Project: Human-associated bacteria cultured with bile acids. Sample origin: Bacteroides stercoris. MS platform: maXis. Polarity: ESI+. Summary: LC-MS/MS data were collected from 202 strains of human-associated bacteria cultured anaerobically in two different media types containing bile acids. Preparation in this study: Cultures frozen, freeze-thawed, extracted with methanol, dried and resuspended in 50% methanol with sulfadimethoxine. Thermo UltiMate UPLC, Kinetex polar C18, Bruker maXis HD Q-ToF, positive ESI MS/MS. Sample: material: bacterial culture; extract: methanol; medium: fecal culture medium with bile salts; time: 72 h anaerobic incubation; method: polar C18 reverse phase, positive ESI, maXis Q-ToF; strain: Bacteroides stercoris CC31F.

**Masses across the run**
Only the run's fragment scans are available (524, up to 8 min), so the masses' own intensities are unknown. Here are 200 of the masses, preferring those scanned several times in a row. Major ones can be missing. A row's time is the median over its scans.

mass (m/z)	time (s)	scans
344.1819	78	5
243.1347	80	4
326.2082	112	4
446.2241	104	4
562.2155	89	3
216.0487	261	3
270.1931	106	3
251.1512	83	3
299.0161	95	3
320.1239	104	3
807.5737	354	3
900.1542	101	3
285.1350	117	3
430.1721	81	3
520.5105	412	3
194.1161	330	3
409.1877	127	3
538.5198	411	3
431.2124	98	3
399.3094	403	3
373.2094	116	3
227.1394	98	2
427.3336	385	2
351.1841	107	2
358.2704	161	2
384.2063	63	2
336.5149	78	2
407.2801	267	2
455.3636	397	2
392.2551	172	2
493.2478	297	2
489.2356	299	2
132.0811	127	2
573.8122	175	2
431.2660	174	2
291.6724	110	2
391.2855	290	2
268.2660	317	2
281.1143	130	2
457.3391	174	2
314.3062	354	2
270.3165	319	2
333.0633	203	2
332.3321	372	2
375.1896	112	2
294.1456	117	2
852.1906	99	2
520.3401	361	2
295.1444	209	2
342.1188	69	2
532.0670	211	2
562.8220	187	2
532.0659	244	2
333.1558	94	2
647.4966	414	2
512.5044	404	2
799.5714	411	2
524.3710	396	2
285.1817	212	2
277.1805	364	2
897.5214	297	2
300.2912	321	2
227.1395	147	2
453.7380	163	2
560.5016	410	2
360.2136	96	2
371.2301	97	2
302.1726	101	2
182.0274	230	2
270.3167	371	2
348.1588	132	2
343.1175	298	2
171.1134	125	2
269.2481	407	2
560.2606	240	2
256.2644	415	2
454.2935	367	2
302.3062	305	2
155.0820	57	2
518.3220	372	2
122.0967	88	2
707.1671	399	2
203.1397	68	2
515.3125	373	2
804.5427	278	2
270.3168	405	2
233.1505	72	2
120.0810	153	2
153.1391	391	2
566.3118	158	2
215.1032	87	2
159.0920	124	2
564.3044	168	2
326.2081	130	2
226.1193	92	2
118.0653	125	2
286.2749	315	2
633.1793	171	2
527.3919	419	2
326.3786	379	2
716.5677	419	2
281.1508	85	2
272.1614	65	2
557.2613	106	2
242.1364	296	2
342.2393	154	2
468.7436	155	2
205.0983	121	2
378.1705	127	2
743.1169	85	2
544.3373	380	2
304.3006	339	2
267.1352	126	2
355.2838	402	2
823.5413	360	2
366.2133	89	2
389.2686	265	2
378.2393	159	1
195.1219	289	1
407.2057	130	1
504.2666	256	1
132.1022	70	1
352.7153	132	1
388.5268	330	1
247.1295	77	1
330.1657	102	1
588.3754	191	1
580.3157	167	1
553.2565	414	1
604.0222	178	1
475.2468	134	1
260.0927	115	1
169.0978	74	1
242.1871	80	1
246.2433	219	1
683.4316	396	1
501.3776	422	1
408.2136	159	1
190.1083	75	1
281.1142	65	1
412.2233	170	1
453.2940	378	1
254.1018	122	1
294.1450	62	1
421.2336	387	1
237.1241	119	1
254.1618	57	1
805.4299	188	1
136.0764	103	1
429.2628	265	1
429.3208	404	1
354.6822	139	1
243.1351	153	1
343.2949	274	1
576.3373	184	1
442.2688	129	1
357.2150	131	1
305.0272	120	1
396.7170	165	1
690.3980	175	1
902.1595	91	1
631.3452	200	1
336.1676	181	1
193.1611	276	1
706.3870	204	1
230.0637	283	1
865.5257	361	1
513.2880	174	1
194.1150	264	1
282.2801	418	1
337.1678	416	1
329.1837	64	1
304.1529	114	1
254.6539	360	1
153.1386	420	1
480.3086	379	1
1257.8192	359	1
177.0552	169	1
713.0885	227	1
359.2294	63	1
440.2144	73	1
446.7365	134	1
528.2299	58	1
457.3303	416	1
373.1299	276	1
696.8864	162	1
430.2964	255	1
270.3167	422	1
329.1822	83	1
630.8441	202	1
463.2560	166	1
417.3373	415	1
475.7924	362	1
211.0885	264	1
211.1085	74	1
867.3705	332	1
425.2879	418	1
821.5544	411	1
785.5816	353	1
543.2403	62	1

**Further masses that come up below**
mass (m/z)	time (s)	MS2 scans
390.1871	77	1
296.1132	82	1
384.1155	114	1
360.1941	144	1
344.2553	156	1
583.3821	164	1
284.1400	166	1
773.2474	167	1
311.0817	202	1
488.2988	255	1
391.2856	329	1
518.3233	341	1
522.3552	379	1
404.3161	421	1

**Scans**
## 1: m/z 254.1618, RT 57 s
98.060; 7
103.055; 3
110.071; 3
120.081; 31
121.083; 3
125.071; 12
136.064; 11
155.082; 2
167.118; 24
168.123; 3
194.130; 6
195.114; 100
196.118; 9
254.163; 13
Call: Tentatively Verpacamide A, NC(N)=NCCCC1NC(=O)C2CCCN2C1=O or a related isomer (C11H19N5O2, [M+H]+).
Peak formulas, by exact mass: 98.060 = C5H8NO+; 120.081 = C8H10N+; 125.071 = C6H9N2O+; 136.064 = C7H8N2O+•; 167.118 = C9H15N2O+ (loss of C2H5N3O); 194.130 = C10H16N3O+ (loss of CH4N2O); 195.114 = C10H15N2O2+ (loss of CH5N3); 254.163 = C11H20N5O2+ precursor

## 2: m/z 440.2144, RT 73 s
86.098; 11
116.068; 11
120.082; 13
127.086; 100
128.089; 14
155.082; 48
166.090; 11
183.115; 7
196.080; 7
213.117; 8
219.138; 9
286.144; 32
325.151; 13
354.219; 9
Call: Tentatively NCC(=O)N1CCCC1C(=O)N1CC(O)CC1C(=O)NCC(=O)N1CCCC1C(=O)O or a related isomer (C19H29N5O7, [M+H]+). This scan alone may not settle the call.
Peak formulas, by exact mass: 120.082 = C8H10N+; 127.086 = C6H11N2O+; 155.082 = C7H11N2O2+; 219.138 = C14H19O2+; 286.144 = C17H20NO3+; 325.151 = C14H21N4O5+

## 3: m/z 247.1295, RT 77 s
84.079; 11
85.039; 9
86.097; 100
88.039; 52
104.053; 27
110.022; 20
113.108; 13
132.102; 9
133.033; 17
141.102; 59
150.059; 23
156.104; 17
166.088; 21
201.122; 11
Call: Level 3: C10H18N2O5 | [M+H]+ | aspartylleucine or isomer | CC(C)CC(NC(=O)C(N)CC(=O)O)C(=O)O.
Peak formulas, by exact mass: 85.039 = C3H5N2O+; 86.097 = C5H12N+; 88.039 = C3H6NO2+; 113.108 = C6H13N2+; 132.102 = C6H14NO2+; 141.102 = C7H13N2O+; 166.088 = C9H12NO2+

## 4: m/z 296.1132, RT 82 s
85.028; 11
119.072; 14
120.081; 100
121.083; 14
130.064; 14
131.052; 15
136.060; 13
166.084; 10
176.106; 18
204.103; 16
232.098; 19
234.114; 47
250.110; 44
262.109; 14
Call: Likely 2-[[(1R)-1-carboxy-2-phenylethyl]amino]pentanedioic acid, O=C(O)CCC(NC(Cc1ccccc1)C(=O)O)C(=O)O or a close isomer (C14H17NO6, [M+H]+).
Peak formulas, by exact mass: 85.028 = C4H5O2+; 120.081 = C8H10N+; 130.064 = C9H8N+; 136.060 = C4H10NO4+; 176.106 = C11H14NO+; 204.103 = C12H14NO2+ (loss of C2H4O4); 232.098 = C13H14NO3+ (loss of CH2O2 + H2O); 234.114 = C13H16NO3+ (loss of CH2O3)
Candidates, with the chance of each: 2-[[(1R)-1-carboxy-2-phenylethyl]amino]pentanedioic acid, O=C(O)CCC(NC(Cc1ccccc1)C(=O)O)C(=O)O as [M+H]+ 0.19; O=C(O)C(Cc1ccccc1)NC1(O)OC(CO)C(O)C1O as [M+H-H2O]+ 0.10; O=C(O)CCC(O)C(=O)NC(Cc1ccccc1)C(=O)O as [M+H]+ (in silico) 0.05; other 0.66

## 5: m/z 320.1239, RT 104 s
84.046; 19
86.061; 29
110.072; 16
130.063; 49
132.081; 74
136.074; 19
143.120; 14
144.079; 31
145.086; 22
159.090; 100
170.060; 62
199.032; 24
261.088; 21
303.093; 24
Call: Tentatively Tryptophyl-Aspartate, NC(Cc1c[nH]c2ccccc12)C(=O)NC(CC(=O)O)C(=O)O or a related isomer (C15H17N3O5, [M+H]+). Class: Carboxylic acids and derivatives.
Peak formulas, by exact mass: 86.061 = C4H8NO+; 110.072 = C5H8N3+; 132.081 = C9H10N+; 145.086 = C7H13O3+; 170.060 = C11H8NO+; 261.088 = C13H13N2O4+ (loss of C2H5NO)

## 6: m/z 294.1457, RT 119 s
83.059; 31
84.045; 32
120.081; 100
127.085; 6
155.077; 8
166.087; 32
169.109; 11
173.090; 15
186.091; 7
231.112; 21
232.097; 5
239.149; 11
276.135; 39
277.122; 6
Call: Likely Gln-Phe, NC(=O)CCC(N)C(=O)NC(Cc1ccccc1)C(=O)O or a close isomer (C14H19N3O4, [M+H]+). Class: Carboxylic acids and derivatives.
Peak formulas, by exact mass: 84.045 = C4H6NO+; 120.081 = C8H10N+; 166.087 = C9H12NO2+; 186.091 = C12H12NO+; 231.112 = C13H15N2O2+ (loss of CH5NO2); 232.097 = C13H14NO3+ (loss of CH6N2O); 276.135 = C14H18N3O3+ (loss of H2O)

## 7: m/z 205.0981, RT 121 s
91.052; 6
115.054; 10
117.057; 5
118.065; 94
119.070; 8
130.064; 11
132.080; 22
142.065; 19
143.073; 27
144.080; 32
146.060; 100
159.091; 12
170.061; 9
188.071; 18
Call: Putatively Tryptophan (C11H12N2O2, [M+H]+): NC(Cc1c[nH]c2ccccc12)C(=O)O Regioisomers cannot be ruled out by MS2.
Peak formulas, by exact mass: 115.054 = C9H7+ (loss of C2H6N2O2); 118.065 = C8H8N+ (*c1c[nH]c2ccccc12); 130.064 = C9H8N+ indolylmethyl (quinolinium); 142.065 = C10H8N+ (loss of CH5NO2); 143.073 = C10H9N+•; 144.080 = C10H10N+ (loss of CH3NO2); 146.060 = C9H8NO+ (loss of C2H5NO); 159.091 = C10H11N2+ tryptophan immonium; 170.061 = C11H8NO+ (loss of H2O + NH3); 188.071 = C11H10NO2+ (loss of NH3)

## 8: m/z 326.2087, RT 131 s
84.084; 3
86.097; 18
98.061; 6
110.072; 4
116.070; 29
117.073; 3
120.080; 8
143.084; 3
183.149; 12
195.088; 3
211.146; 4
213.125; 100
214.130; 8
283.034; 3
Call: Tentatively Ile-Pro-Pro, CCC(C)C(N)C(=O)N1CCCC1C(=O)N1CCCC1C(=O)O or a related isomer (C16H27N3O4, [M+H]+). Class: Polypeptides.
Peak formulas, by exact mass: 86.097 = C5H12N+; 98.061 = C5H8NO+; 116.070 = C5H10NO2+; 183.149 = C10H19N2O+; 213.125 = C10H17N2O3+
Candidates for C16H27N3O4 [M+H]+, with the chance of each: Ile-Pro-Pro, CCC(C)C(N)C(=O)N1CCCC1C(=O)N1CCCC1C(=O)O 0.34; Leu-Pro-Pro, CC(C)CC(N)C(=O)N1CCCC1C(=O)N1CCCC1C(=O)O 0.30; other 0.36

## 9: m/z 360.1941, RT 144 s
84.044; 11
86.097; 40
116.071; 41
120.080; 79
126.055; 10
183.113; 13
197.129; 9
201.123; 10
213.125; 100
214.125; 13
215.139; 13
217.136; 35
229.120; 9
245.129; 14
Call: Likely Phe-Pro-Pro, NC(Cc1ccccc1)C(=O)N1CCCC1C(=O)N1CCCC1C(=O)O or a close isomer (C19H25N3O4, [M+H]+). Class: Polypeptides.
Peak formulas, by exact mass: 84.044 = C4H6NO+; 86.097 = C5H12N+; 116.071 = C5H10NO2+; 120.080 = C8H10N+; 126.055 = C6H8NO2+; 183.113 = C9H15N2O2+; 197.129 = C10H17N2O2+; 201.123 = C9H17N2O3+; 213.125 = C10H17N2O3+; 215.139 = C10H19N2O3+; 229.120 = C10H17N2O4+; 245.129 = C14H17N2O2+

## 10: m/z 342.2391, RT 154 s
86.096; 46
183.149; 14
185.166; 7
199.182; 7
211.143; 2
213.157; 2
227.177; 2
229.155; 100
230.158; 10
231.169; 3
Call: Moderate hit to diprotin A, CCC(C)C(N)C(=O)N1CCCC1C(=O)NC(C(=O)O)C(C)CC; C17H31N3O4 as [M+H]+. The formula is firmer than the structure.
Peak formulas, by exact mass: 86.096 = C5H12N+; 183.149 = C10H19N2O+; 229.155 = C11H21N2O3+

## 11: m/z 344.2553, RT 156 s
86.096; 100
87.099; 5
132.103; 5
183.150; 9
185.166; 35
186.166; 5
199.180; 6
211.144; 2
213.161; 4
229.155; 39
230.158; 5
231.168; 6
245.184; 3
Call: Tentatively Leu-Val-Ile, CCC(C)C(NC(=O)C(NC(=O)C(N)CC(C)C)C(C)C)C(=O)O or a related isomer (C17H33N3O4, [M+H]+). Class: Polypeptides.
Peak formulas, by exact mass: 86.096 = C5H12N+; 132.103 = C6H14NO2+; 183.150 = C10H19N2O+; 185.166 = C10H21N2O+; 199.180 = C11H23N2O+; 229.155 = C11H21N2O3+

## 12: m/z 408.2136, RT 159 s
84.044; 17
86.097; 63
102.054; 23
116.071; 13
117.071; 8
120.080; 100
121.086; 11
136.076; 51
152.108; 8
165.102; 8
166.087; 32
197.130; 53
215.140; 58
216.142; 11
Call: Tentatively Glu-Ile-Phe, CCC(C)C(NC(=O)C(N)CCC(=O)O)C(=O)NC(Cc1ccccc1)C(=O)O or a related isomer (C20H29N3O6, [M+H]+). Class: Polypeptides.
Peak formulas, by exact mass: 84.044 = C4H6NO+; 86.097 = C5H12N+; 116.071 = C5H10NO2+; 120.080 = C8H10N+; 136.076 = C8H10NO+; 152.108 = C9H14NO+; 165.102 = C9H13N2O+; 166.087 = C9H12NO2+; 197.130 = C10H17N2O2+; 215.140 = C10H19N2O3+

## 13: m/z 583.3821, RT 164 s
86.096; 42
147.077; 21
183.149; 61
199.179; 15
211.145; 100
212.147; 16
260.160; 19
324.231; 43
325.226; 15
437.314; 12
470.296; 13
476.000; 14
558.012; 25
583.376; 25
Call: Tentatively CC(C)CC(N)C(=O)N1CCCC1C(=O)NC(CC(C)C)C(=O)NC(CC(C)C)C(=O)NC(CCC(N)=O)C(=O)O or a related isomer (C28H50N6O7, [M+H]+). Class: Polypeptides.
Peak formulas, by exact mass: 86.096 = C5H12N+; 147.077 = C5H11N2O3+; 183.149 = C10H19N2O+; 211.145 = C11H19N2O2+; 324.231 = C19H32O4+•; 437.314 = C23H41N4O4+; 470.296 = C22H40N5O6+; 583.376 = C28H51N6O7+ precursor
Candidates for C28H50N6O7 [M+H]+, with the chance of each: CC(C)CC(N)C(=O)N1CCCC1C(=O)NC(CC(C)C)C(=O)NC(CC(C)C)C(=O)NC(CCC(N)=O)C(=O)O 0.10; other 0.90

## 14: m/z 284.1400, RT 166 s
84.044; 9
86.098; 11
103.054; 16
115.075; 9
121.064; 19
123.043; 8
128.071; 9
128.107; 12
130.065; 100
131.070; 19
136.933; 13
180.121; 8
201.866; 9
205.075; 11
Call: Likely cyclo(L-Trp-L-Pro), O=C1NC(Cc2c[nH]c3ccccc23)C(=O)N2CCCC12 or a close isomer (C16H17N3O2, [M+H]+).
Peak formulas, by exact mass: 84.044 = C4H6NO+; 103.054 = C8H7+; 115.075 = C6H11O2+; 121.064 = C8H9O+; 128.071 = C6H10NO2+; 130.065 = C9H8N+

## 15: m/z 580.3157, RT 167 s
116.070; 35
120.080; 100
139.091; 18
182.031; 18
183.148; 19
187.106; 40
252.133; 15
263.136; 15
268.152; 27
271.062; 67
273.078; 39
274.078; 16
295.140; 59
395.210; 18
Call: [M+Na]+ of C34H43N3O4; best candidate, uncertain: Cc1cc(CCCC(CC(=O)NO)C(=O)NC(C(=O)NC(C)c2ccccc2)C(C)(C)C)ccc1-c1ccccc1. Another ion of the same compound would help confirm this.
Peak formulas, by exact mass: 116.070 = C5H10NO2+; 120.080 = C8H10N+; 183.148 = C8H20N2NaO+; 187.106 = C6H16N2NaO3+; 263.136 = C12H20N2NaO3+; 268.152 = C12H23NNaO4+; 295.140 = C16H20N2NaO2+

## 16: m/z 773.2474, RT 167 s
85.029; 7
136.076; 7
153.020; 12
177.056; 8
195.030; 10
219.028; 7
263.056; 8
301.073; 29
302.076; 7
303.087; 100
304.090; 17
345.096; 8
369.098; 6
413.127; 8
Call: Tentatively COc1ccc(C2CC(=O)c3c(O)cc(OC4OC(COC5OC(C)C(O)C(O)C5O)C(O)C(O)C4OC4OC(CO)C(O)C(O)C4O)cc3O2)cc1O or a related isomer (C34H44O20, [M+H]+).
Peak formulas, by exact mass: 85.029 = C4H5O2+; 195.030 = C9H7O5+; 219.028 = C11H7O5+; 263.056 = C13H11O6+; 301.073 = C16H13O6+; 303.087 = C16H15O6+; 345.096 = C18H17O7+; 369.098 = C20H17O7+; 413.127 = C15H25O13+

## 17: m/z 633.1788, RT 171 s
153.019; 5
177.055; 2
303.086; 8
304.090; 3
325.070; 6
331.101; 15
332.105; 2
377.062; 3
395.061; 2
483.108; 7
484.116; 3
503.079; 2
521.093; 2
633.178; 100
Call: Likely Hesperidin, COc1ccc(C2CC(=O)c3c(O)cc(OC4OC(COC5OC(C)C(O)C(O)C5O)C(O)C(O)C4O)cc3O2)cc1O or a close isomer (C28H34O15, [M+Na]+). Class: Flavonoids.
Peak formulas, by exact mass: 153.019 = C7H5O4+; 177.055 = C10H9O3+; 303.086 = C16H15O6+; 377.062 = C19H14NaO7+; 503.079 = C21H20NaO13+; 633.178 = C28H34NaO15+ precursor
Candidates for C28H34O15 [M+Na]+, with the chance of each: Hesperidin, COc1ccc(C2CC(=O)c3c(O)cc(OC4OC(COC5OC(C)C(O)C(O)C5O)C(O)C(O)C4O)cc3O2)cc1O 0.29; Neohesperidin, COc1ccc(C2CC(=O)c3c(O)cc(OC4OC(CO)C(O)C(O)C4OC4OC(C)C(O)C(O)C4O)cc3O2)cc1O 0.10; COc1cc(C2CC(=O)c3c(O)cc(OC4OC(CO)C(O)C(O)C4OC4OC(C)C(O)C(O)C4O)cc3O2)ccc1O 0.04; other 0.57

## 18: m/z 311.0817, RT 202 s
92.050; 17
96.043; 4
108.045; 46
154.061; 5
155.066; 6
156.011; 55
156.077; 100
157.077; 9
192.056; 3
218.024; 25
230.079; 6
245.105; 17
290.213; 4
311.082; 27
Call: Level 2: Sulfadimethoxine | C12H14N4O4S | [M+H]+ | COc1cc(NS(=O)(=O)c2ccc(N)cc2)nc(OC)n1 Could also be Sulfadoxine (COc1ncnc(NS(=O)(=O)c2ccc(N)cc2)c1OC). (Benzenoids / Benzene and substituted derivatives).
Peak formulas, by exact mass: 92.050 = C6H6N+; 108.045 = C6H6NO+; 154.061 = C6H8N3O2+; 156.011 = C6H6NO2S+; 156.077 = C6H10N3O2+; 218.024 = C6H8N3O4S+ (loss of C6H7N); 245.105 = C12H13N4O2+ (loss of H2O2S); 311.082 = C12H15N4O4S+ precursor

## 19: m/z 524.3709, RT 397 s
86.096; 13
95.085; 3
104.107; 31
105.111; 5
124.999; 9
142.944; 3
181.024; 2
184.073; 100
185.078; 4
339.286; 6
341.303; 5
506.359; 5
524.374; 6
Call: Level 3: LPC 18:0 | C26H54NO7P | [M+H]+. Branching and the place of the chain on the backbone are not determined.
Peak formulas, by exact mass: 86.096 = C5H12N+; 104.107 = C5H14NO+; 124.999 = C2H6O4P+; 184.073 = C5H15NO4P+; 506.359 = C26H53NO6P+ (loss of H2O); 524.374 = C26H55NO7P+ precursor

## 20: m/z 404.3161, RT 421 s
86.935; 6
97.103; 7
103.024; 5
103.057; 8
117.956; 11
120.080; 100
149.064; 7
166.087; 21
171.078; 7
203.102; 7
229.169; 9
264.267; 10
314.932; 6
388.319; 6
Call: Tentatively Phe-C16:0, CCCCCCCCCCCCCCCC(=O)NC(Cc1ccccc1)C(=O)O or a related isomer (C25H41NO3, [M+H]+). Class: Carboxylic acids and derivatives.
Peak formulas, by exact mass: 120.080 = C8H10N+; 166.087 = C9H12NO2+; 264.267 = C18H34N+

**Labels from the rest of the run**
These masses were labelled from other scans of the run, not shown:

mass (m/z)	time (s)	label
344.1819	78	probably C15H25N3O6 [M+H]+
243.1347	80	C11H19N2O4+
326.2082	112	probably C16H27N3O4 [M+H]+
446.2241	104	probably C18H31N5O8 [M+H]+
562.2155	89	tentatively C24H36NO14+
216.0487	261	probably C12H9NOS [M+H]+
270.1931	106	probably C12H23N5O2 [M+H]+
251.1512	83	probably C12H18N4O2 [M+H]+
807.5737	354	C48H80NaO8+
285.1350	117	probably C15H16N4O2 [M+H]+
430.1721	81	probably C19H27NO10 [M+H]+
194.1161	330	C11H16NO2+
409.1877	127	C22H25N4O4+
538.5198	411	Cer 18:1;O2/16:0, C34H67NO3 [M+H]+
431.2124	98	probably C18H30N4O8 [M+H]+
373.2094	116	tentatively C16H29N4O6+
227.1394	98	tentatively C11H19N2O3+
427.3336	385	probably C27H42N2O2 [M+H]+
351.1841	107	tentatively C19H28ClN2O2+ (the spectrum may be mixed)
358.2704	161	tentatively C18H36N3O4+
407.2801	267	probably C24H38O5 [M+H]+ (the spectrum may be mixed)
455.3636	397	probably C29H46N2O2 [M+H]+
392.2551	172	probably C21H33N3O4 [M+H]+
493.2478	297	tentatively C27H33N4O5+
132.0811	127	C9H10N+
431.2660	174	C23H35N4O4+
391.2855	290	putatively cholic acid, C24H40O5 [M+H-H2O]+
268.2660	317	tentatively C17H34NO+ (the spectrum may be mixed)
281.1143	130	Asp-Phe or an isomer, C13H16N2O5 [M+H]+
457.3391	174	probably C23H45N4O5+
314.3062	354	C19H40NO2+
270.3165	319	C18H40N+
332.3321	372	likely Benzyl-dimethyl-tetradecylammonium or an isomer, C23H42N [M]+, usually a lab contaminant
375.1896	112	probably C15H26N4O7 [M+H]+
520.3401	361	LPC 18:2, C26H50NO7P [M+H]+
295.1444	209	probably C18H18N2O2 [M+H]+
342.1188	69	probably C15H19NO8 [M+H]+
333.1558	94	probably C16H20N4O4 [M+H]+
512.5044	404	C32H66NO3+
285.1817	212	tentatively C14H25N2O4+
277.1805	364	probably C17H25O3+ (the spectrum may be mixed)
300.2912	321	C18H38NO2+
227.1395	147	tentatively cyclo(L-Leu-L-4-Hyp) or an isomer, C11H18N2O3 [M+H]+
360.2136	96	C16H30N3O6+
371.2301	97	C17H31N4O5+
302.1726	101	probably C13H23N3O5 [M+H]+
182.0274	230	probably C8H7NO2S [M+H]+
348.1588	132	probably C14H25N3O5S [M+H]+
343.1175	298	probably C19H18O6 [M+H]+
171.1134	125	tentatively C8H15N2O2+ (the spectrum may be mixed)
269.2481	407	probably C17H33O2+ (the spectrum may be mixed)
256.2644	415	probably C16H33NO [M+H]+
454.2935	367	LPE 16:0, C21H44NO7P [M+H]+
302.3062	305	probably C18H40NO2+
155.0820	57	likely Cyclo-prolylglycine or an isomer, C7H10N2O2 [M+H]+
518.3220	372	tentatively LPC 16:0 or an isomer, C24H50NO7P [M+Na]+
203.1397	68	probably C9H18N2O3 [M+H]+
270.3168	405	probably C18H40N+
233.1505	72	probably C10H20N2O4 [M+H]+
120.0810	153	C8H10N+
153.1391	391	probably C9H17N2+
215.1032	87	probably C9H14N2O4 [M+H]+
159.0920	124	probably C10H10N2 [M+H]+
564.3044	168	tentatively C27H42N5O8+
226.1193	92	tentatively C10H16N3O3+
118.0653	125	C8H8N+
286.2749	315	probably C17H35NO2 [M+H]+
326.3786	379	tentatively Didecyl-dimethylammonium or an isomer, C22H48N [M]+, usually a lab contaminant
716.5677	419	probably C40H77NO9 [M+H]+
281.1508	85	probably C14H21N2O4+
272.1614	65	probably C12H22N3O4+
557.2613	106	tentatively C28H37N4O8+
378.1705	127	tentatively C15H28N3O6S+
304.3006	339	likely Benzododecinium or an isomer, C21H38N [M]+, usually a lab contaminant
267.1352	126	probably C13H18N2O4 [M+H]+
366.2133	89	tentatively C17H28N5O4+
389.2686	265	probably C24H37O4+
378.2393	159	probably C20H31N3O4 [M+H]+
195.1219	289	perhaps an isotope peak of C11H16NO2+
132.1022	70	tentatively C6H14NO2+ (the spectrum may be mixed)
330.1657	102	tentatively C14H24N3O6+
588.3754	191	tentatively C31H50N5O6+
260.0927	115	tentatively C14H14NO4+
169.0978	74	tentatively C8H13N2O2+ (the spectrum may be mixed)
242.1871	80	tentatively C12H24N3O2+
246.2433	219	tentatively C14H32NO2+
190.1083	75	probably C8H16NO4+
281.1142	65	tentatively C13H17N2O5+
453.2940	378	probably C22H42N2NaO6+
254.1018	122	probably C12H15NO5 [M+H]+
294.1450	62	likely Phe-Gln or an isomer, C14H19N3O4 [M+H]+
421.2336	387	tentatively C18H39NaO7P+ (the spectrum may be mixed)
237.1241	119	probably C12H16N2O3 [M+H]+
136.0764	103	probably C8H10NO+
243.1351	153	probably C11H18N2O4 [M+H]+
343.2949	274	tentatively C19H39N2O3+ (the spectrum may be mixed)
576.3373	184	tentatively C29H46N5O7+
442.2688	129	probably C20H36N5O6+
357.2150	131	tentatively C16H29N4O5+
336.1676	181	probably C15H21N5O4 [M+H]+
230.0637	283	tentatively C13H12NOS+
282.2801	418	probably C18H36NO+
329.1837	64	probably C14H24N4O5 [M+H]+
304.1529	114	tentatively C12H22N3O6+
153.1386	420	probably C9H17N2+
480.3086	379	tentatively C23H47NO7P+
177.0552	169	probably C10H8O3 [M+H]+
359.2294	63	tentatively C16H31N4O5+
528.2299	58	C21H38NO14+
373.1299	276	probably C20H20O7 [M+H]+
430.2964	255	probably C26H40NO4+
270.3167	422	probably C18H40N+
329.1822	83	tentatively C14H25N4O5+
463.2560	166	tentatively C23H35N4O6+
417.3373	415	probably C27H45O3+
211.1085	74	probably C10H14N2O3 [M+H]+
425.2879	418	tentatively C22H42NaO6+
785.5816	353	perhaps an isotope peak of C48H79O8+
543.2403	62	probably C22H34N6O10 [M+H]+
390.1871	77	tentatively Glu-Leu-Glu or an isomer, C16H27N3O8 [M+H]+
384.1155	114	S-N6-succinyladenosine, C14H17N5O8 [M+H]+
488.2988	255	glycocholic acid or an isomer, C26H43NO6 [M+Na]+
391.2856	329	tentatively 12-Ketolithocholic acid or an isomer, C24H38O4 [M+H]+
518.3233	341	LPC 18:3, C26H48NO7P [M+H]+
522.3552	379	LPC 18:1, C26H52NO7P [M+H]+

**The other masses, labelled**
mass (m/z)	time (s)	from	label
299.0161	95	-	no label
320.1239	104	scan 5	tentatively Tryptophyl-Aspartate or an isomer, C15H17N3O5 [M+H]+
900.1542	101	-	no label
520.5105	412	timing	probably [M+H-H2O]+ of the molecule that gives 538.5198 (Cer 18:1;O2/16:0)
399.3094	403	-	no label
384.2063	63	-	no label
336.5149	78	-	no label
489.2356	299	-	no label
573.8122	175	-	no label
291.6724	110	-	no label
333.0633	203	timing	probably [M+Na]+ of the molecule that gives 311.0817 (putatively Sulfadimethoxine or an isomer), often an added standard
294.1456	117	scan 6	likely Gln-Phe or an isomer, C14H19N3O4 [M+H]+
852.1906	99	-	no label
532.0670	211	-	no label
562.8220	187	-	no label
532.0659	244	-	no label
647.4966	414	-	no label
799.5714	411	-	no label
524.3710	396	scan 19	LPC 18:0, C26H54NO7P [M+H]+
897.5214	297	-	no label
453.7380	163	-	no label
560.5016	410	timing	probably [M+Na]+ of the molecule that gives 538.5198 (Cer 18:1;O2/16:0)
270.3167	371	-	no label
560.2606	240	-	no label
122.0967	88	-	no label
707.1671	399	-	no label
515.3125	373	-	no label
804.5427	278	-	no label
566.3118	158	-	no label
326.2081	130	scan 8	tentatively Ile-Pro-Pro or an isomer, C16H27N3O4 [M+H]+
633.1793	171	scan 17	likely Hesperidin or an isomer, C28H34O15 [M+Na]+
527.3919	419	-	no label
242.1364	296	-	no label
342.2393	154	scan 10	tentatively diprotin A or an isomer, C17H31N3O4 [M+H]+
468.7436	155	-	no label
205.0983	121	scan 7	putatively Tryptophan, C11H12N2O2 [M+H]+
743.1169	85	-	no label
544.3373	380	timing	probably [M+Na]+ of the molecule that gives 522.3552 (LPC 18:1)
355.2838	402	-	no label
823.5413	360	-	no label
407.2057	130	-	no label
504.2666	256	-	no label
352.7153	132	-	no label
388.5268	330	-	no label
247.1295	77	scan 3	tentatively aspartylleucine or an isomer, C10H18N2O5 [M+H]+
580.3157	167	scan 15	tentatively Cc1cc(CCCC(CC(=O)NO)C(=O)NC(C(=O)NC(C)c2ccccc2)C(C)(C)C)ccc1-c1ccccc1, C34H43N3O4 [M+Na]+
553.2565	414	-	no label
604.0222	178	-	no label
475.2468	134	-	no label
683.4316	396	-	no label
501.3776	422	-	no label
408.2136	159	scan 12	tentatively Glu-Ile-Phe or an isomer, C20H29N3O6 [M+H]+
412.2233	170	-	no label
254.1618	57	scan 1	tentatively Verpacamide A or an isomer, C11H19N5O2 [M+H]+
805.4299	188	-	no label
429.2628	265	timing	probably [M+Na]+ of the molecule that gives 407.2801 (C24H38O5)
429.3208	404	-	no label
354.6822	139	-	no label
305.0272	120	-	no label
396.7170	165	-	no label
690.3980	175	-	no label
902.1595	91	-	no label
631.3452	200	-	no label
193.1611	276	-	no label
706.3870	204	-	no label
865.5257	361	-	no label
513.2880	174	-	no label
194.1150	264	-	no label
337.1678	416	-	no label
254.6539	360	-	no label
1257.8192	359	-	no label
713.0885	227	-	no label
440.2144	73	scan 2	tentatively NCC(=O)N1CCCC1C(=O)N1CC(O)CC1C(=O)NCC(=O)N1CCCC1C(=O)O or an isomer, C19H29N5O7 [M+H]+
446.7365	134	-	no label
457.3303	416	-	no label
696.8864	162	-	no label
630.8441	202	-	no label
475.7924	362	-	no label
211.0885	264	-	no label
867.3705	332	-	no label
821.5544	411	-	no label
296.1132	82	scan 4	likely 2-[[(1R)-1-carboxy-2-phenylethyl]amino]pentanedioic acid or an isomer, C14H17NO6 [M+H]+
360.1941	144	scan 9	likely Phe-Pro-Pro or an isomer, C19H25N3O4 [M+H]+
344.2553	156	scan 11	tentatively Leu-Val-Ile or an isomer, C17H33N3O4 [M+H]+
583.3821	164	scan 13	tentatively CC(C)CC(N)C(=O)N1CCCC1C(=O)NC(CC(C)C)C(=O)NC(CC(C)C)C(=O)NC(CCC(N)=O)C(=O)O or an isomer, C28H50N6O7 [M+H]+
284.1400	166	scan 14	likely cyclo(L-Trp-L-Pro) or an isomer, C16H17N3O2 [M+H]+
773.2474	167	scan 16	tentatively COc1ccc(C2CC(=O)c3c(O)cc(OC4OC(COC5OC(C)C(O)C(O)C5O)C(O)C(O)C4OC4OC(CO)C(O)C(O)C4O)cc3O2)cc1O or an isomer, C34H44O20 [M+H]+
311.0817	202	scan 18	putatively Sulfadimethoxine or an isomer, C12H14N4O4S [M+H]+, often an added standard
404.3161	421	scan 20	tentatively Phe-C16:0 or an isomer, C25H41NO3 [M+H]+

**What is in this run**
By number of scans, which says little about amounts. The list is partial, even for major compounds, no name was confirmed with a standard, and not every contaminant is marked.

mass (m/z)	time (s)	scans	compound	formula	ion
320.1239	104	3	tentatively Tryptophyl-Aspartate or an isomer	C15H17N3O5	[M+H]+
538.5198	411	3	Cer 18:1;O2/16:0	C34H67NO3	[M+H]+
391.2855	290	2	putatively cholic acid	C24H40O5	[M+H-H2O]+
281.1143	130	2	Asp-Phe or an isomer	C13H16N2O5	[M+H]+
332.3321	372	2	likely Benzyl-dimethyl-tetradecylammonium or an isomer, usually a lab contaminant	C23H42N	[M]+
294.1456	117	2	likely Gln-Phe or an isomer	C14H19N3O4	[M+H]+
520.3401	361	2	LPC 18:2	C26H50NO7P	[M+H]+
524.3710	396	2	LPC 18:0	C26H54NO7P	[M+H]+
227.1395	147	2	tentatively cyclo(L-Leu-L-4-Hyp) or an isomer	C11H18N2O3	[M+H]+
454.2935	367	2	LPE 16:0	C21H44NO7P	[M+H]+
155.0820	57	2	likely Cyclo-prolylglycine or an isomer	C7H10N2O2	[M+H]+
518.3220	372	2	tentatively LPC 16:0 or an isomer	C24H50NO7P	[M+Na]+
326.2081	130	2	tentatively Ile-Pro-Pro or an isomer	C16H27N3O4	[M+H]+
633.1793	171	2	likely Hesperidin or an isomer	C28H34O15	[M+Na]+
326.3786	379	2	tentatively Didecyl-dimethylammonium or an isomer, usually a lab contaminant	C22H48N	[M]+
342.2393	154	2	tentatively diprotin A or an isomer	C17H31N3O4	[M+H]+
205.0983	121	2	putatively Tryptophan	C11H12N2O2	[M+H]+
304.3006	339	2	likely Benzododecinium or an isomer, usually a lab contaminant	C21H38N	[M]+
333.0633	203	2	putatively Sulfadimethoxine or an isomer, often an added standard	C12H14N4O4S	probably [M+Na]+
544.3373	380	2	LPC 18:1	C26H52NO7P	probably [M+Na]+
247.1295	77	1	tentatively aspartylleucine or an isomer	C10H18N2O5	[M+H]+
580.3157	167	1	tentatively Cc1cc(CCCC(CC(=O)NO)C(=O)NC(C(=O)NC(C)c2ccccc2)C(C)(C)C)ccc1-c1ccccc1	C34H43N3O4	[M+Na]+
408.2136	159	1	tentatively Glu-Ile-Phe or an isomer	C20H29N3O6	[M+H]+
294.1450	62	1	likely Phe-Gln or an isomer	C14H19N3O4	[M+H]+
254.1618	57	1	tentatively Verpacamide A or an isomer	C11H19N5O2	[M+H]+
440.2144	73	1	tentatively NCC(=O)N1CCCC1C(=O)N1CC(O)CC1C(=O)NCC(=O)N1CCCC1C(=O)O or an isomer	C19H29N5O7	[M+H]+
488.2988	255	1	glycocholic acid or an isomer	C26H43NO6	[M+Na]+
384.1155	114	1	S-N6-succinyladenosine	C14H17N5O8	[M+H]+
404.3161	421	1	tentatively Phe-C16:0 or an isomer	C25H41NO3	[M+H]+
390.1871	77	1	tentatively Glu-Leu-Glu or an isomer	C16H27N3O8	[M+H]+
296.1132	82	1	likely 2-[[(1R)-1-carboxy-2-phenylethyl]amino]pentanedioic acid or an isomer	C14H17NO6	[M+H]+
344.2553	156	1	tentatively Leu-Val-Ile or an isomer	C17H33N3O4	[M+H]+
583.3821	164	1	tentatively CC(C)CC(N)C(=O)N1CCCC1C(=O)NC(CC(C)C)C(=O)NC(CC(C)C)C(=O)NC(CCC(N)=O)C(=O)O or an isomer	C28H50N6O7	[M+H]+
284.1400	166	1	likely cyclo(L-Trp-L-Pro) or an isomer	C16H17N3O2	[M+H]+
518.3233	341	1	LPC 18:3	C26H48NO7P	[M+H]+
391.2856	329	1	tentatively 12-Ketolithocholic acid or an isomer	C24H38O4	[M+H]+
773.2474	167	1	tentatively COc1ccc(C2CC(=O)c3c(O)cc(OC4OC(COC5OC(C)C(O)C(O)C5O)C(O)C(O)C4OC4OC(CO)C(O)C(O)C4O)cc3O2)cc1O or an isomer	C34H44O20	[M+H]+
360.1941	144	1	likely Phe-Pro-Pro or an isomer	C19H25N3O4	[M+H]+